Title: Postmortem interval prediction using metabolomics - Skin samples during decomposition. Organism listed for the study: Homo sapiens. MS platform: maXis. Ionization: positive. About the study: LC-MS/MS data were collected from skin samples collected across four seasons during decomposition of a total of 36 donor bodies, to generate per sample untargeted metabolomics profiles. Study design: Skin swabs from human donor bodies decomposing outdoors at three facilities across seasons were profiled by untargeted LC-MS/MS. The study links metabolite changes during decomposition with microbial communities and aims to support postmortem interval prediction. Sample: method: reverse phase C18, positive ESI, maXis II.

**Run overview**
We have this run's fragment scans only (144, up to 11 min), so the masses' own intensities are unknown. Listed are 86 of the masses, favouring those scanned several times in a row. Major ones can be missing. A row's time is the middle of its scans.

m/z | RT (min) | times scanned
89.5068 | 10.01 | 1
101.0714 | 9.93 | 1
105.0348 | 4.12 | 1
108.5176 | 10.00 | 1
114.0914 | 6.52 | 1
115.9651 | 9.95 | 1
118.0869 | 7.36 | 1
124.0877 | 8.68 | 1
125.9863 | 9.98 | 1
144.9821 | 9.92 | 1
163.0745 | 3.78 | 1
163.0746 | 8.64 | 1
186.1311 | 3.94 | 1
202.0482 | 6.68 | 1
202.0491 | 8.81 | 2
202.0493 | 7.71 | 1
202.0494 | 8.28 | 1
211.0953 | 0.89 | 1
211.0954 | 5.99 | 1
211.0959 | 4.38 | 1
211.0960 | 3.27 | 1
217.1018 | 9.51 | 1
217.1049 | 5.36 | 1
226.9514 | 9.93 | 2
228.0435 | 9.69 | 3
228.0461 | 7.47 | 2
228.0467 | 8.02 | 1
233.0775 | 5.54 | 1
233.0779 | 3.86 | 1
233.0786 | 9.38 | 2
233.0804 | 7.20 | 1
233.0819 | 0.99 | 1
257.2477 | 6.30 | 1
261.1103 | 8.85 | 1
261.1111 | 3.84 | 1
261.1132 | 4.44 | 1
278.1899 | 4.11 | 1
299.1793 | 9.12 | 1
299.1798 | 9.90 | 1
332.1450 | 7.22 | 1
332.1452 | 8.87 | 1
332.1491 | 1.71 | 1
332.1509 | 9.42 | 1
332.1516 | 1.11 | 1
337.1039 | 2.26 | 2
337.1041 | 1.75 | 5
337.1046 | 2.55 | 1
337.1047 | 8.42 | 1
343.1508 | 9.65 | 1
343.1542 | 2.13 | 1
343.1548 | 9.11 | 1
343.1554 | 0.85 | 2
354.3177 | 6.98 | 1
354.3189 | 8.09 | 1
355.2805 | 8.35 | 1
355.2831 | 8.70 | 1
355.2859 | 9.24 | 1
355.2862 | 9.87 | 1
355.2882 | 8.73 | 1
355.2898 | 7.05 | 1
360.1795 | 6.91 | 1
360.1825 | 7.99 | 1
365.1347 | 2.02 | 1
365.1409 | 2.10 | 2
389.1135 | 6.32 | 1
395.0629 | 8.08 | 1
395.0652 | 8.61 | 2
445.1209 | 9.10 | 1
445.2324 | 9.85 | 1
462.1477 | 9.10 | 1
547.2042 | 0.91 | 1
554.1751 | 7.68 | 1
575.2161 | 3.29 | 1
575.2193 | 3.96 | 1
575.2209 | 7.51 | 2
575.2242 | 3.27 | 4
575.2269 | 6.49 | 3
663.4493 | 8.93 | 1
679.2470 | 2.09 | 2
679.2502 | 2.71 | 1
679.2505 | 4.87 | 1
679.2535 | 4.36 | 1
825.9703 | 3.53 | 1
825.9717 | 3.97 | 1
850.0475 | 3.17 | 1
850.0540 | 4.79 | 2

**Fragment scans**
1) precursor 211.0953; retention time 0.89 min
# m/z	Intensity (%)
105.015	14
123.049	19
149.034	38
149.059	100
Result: Likely 2-(2-Hydroxyethoxy)ethyl benzoate, O=C(OCCOCCO)c1ccccc1 (C11H14O4, [M+H]+). (p = 0.77). Likely class: Benzene and substituted derivatives. This scan alone may not settle the call.
Assigned peaks: 149.059 C9H9O2+ (*CCOC(=O)c1ccccc1)
Possible structures for C11H14O4 [M+H]+ (probability): 2-(2-Hydroxyethoxy)ethyl benzoate, O=C(OCCOCCO)c1ccccc1: 0.77; something else: 0.23

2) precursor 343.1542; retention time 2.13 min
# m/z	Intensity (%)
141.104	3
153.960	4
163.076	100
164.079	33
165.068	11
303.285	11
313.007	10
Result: Likely Di(propylene glycol) dibenzoate, CC(COCC(C)OC(=O)c1ccccc1)OC(=O)c1ccccc1 (C20H22O5, [M+H]+). (p = 0.77).
Assigned peaks: 163.076 C10H11O2+ (*CC(C)OC(=O)c1ccccc1)
Possible structures for C20H22O5 [M+H]+ (probability): Di(propylene glycol) dibenzoate, CC(COCC(C)OC(=O)c1ccccc1)OC(=O)c1ccccc1: 0.77; something else: 0.23

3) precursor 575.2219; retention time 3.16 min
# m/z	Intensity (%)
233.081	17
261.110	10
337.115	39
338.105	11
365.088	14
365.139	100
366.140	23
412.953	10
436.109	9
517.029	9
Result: C31H36NaO9+; most likely C31H36O9 as [M+Na]+. No structure assigned. This scan alone may not settle the call. (p = 0.73)

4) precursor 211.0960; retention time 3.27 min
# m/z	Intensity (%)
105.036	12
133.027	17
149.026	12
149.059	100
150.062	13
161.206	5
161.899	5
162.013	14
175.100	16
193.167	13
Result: Likely 2-(2-Hydroxyethoxy)ethyl benzoate, O=C(OCCOCCO)c1ccccc1 (C11H14O4, [M+H]+). (p = 0.74). Likely class: Benzene and substituted derivatives. This scan alone may not settle the call.
Assigned peaks: 149.059 C9H9O2+ (*CCOC(=O)c1ccccc1); 133.027 C8H5O2+
Possible structures for C11H14O4 [M+H]+ (probability): 2-(2-Hydroxyethoxy)ethyl benzoate, O=C(OCCOCCO)c1ccccc1: 0.74; something else: 0.26

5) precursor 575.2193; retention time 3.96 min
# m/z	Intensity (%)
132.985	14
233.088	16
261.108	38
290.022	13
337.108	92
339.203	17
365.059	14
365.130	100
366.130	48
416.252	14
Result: C31H36NaO9+; most likely C31H36O9 as [M+Na]+. No structure assigned. This scan alone may not settle the call. (p = 0.73).
Assigned peaks: 365.059 C18H14NaO7+; 261.108 C13H18NaO4+

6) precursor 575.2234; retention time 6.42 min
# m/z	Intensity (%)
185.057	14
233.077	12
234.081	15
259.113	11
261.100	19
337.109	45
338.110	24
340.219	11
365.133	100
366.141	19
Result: C31H36NaO9+; most likely C31H36O9 as [M+Na]+. No structure assigned. This scan alone may not settle the call. (p = 0.71).
Assigned peaks: 365.133 C20H22NaO5+; 337.109 C20H17O5+; 261.100 C11H17O7+; 233.077 C11H14NaO4+; 185.057 C10H10NaO2+

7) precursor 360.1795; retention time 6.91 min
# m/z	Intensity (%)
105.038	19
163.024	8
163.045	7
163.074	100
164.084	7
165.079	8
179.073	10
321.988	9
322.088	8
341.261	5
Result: [M+NH4]+ of C20H22O5; a weak lead is Di(propylene glycol) dibenzoate, CC(COCC(C)OC(=O)c1ccccc1)OC(=O)c1ccccc1 or something close to it. This scan alone may not settle the call. (p = 0.60).
Assigned peaks: 163.074 C10H11O2+
Possible structures for C20H22O5 [M+NH4]+ (probability): Di(propylene glycol) dibenzoate, CC(COCC(C)OC(=O)c1ccccc1)OC(=O)c1ccccc1: 0.26; 2-(2-benzoyloxypropoxy)propyl benzoate, CC(COC(=O)c1ccccc1)OCC(C)OC(=O)c1ccccc1: 0.09; 2-(1-benzoyloxypropan-2-yloxy)propyl benzoate, CC(COC(=O)c1ccccc1)OC(C)COC(=O)c1ccccc1: 0.08; 3-(3-benzoyloxypropoxy)propyl benzoate, O=C(OCCCOCCCOC(=O)c1ccccc1)c1ccccc1: 0.06; something else: 0.51

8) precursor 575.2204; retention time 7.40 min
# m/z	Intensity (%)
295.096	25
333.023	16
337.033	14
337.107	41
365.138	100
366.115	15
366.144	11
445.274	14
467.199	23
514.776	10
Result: C31H36NaO9+; most likely C31H36O9 as [M+Na]+. No structure assigned. This scan alone may not settle the call. (p = 0.72).
Assigned peaks: 467.199 C25H32NaO7+

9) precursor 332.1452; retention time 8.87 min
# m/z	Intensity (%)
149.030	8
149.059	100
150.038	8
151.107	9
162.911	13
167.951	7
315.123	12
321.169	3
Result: C18H22NO5+; most likely C18H18O5 as [M+NH4]+. No structure assigned. (p = 0.90).
Assigned peaks: 315.123 C18H19O5+; 150.038 C4H8NO5+; 149.059 C9H9O2+
Possible structures for C18H18O5 [M+NH4]+ (probability): Diethylene glycol dibenzoate, O=C(OCCOCCOC(=O)c1ccccc1)c1ccccc1: 0.26; something else: 0.74

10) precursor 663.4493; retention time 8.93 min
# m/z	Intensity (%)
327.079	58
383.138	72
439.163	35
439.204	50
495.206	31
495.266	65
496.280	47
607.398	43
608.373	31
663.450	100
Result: C42H64O4P+; most likely C42H63O4P as [M+H]+. No structure assigned.

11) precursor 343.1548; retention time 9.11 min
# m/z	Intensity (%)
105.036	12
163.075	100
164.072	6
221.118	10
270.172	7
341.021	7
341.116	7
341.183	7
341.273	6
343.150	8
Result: Tentatively Di(propylene glycol) dibenzoate, CC(COCC(C)OC(=O)c1ccccc1)OC(=O)c1ccccc1 (C20H22O5, [M+H]+). This scan alone may not settle the call. (p = 0.53).
Assigned peaks: 221.118 C13H17O3+; 163.075 C10H11O2+
Possible structures for C20H22O5 [M+H]+ (probability): Di(propylene glycol) dibenzoate, CC(COCC(C)OC(=O)c1ccccc1)OC(=O)c1ccccc1: 0.53; 2-(2-benzoyloxypropoxy)propyl benzoate, CC(COC(=O)c1ccccc1)OCC(C)OC(=O)c1ccccc1: 0.09; 3-(3-benzoyloxypropoxy)propyl benzoate, O=C(OCCCOCCCOC(=O)c1ccccc1)c1ccccc1: 0.08; 3-(2-benzoyloxypropoxy)propyl benzoate, CC(COCCCOC(=O)c1ccccc1)OC(=O)c1ccccc1: 0.04; something else: 0.26

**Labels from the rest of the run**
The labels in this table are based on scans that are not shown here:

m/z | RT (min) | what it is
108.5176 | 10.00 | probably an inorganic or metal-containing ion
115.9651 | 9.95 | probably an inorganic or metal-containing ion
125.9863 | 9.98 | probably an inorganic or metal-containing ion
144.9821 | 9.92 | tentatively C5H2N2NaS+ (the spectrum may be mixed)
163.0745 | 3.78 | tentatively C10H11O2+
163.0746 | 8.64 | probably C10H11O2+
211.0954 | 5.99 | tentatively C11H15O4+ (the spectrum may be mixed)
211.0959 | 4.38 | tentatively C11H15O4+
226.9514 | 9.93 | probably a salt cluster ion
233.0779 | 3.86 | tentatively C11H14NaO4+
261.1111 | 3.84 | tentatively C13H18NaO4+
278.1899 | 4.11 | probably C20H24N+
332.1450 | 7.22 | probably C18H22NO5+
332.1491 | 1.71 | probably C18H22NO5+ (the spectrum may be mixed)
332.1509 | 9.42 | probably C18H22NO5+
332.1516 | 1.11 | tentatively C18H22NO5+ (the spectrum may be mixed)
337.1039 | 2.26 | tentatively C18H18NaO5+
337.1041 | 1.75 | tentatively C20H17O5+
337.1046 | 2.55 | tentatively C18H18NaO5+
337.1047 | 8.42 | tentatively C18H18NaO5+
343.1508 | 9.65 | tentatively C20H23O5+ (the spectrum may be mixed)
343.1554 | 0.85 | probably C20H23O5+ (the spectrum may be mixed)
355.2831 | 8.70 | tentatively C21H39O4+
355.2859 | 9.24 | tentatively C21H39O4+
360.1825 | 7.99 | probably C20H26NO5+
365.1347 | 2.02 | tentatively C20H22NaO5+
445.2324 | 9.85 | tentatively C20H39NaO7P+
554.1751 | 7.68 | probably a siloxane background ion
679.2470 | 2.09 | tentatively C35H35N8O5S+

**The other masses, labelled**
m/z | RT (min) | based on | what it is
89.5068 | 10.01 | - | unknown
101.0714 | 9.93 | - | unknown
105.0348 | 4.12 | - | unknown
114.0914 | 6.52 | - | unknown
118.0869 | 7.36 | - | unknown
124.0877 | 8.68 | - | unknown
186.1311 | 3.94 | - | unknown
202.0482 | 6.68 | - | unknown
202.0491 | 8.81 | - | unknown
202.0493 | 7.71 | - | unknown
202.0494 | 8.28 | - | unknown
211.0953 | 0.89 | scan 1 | likely 2-(2-Hydroxyethoxy)ethyl benzoate, C11H14O4 [M+H]+, usually a lab contaminant
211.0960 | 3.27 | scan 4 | likely 2-(2-Hydroxyethoxy)ethyl benzoate, C11H14O4 [M+H]+, usually a lab contaminant
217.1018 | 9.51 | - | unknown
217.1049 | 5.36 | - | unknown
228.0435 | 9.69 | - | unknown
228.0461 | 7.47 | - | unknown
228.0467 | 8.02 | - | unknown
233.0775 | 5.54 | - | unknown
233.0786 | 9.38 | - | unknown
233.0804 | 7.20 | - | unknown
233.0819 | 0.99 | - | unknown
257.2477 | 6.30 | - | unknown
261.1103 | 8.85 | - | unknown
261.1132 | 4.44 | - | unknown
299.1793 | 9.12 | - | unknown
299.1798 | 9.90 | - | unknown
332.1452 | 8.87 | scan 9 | probably C18H18O5 [M+NH4]+
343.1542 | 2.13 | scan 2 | likely Di(propylene glycol) dibenzoate, C20H22O5 [M+H]+, usually a lab contaminant
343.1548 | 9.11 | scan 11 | tentatively Di(propylene glycol) dibenzoate, C20H22O5 [M+H]+, usually a lab contaminant
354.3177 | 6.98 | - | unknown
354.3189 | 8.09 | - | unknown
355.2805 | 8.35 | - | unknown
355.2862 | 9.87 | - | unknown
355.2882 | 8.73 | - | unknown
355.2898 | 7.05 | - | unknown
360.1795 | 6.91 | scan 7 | tentatively Di(propylene glycol) dibenzoate or an isomer, C20H22O5 [M+NH4]+, usually a lab contaminant
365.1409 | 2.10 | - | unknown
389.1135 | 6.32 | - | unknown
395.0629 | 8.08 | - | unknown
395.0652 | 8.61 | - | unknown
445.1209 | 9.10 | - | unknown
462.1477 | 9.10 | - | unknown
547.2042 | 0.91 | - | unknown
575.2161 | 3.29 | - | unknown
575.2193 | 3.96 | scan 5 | probably C31H36O9 [M+Na]+
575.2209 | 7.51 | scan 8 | probably C31H36O9 [M+Na]+
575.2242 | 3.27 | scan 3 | probably C31H36O9 [M+Na]+
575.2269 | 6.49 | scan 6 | probably C31H36O9 [M+Na]+
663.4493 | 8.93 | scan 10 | probably C42H63O4P [M+H]+
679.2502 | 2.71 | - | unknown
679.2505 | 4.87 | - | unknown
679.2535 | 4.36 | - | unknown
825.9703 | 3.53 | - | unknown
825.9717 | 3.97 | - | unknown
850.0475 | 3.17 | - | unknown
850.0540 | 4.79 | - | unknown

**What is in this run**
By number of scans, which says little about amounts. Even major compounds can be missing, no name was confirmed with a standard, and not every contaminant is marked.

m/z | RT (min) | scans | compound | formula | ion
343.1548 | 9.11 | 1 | tentatively Di(propylene glycol) dibenzoate, usually a lab contaminant | C20H22O5 | [M+H]+
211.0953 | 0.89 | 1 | likely 2-(2-Hydroxyethoxy)ethyl benzoate, usually a lab contaminant | C11H14O4 | [M+H]+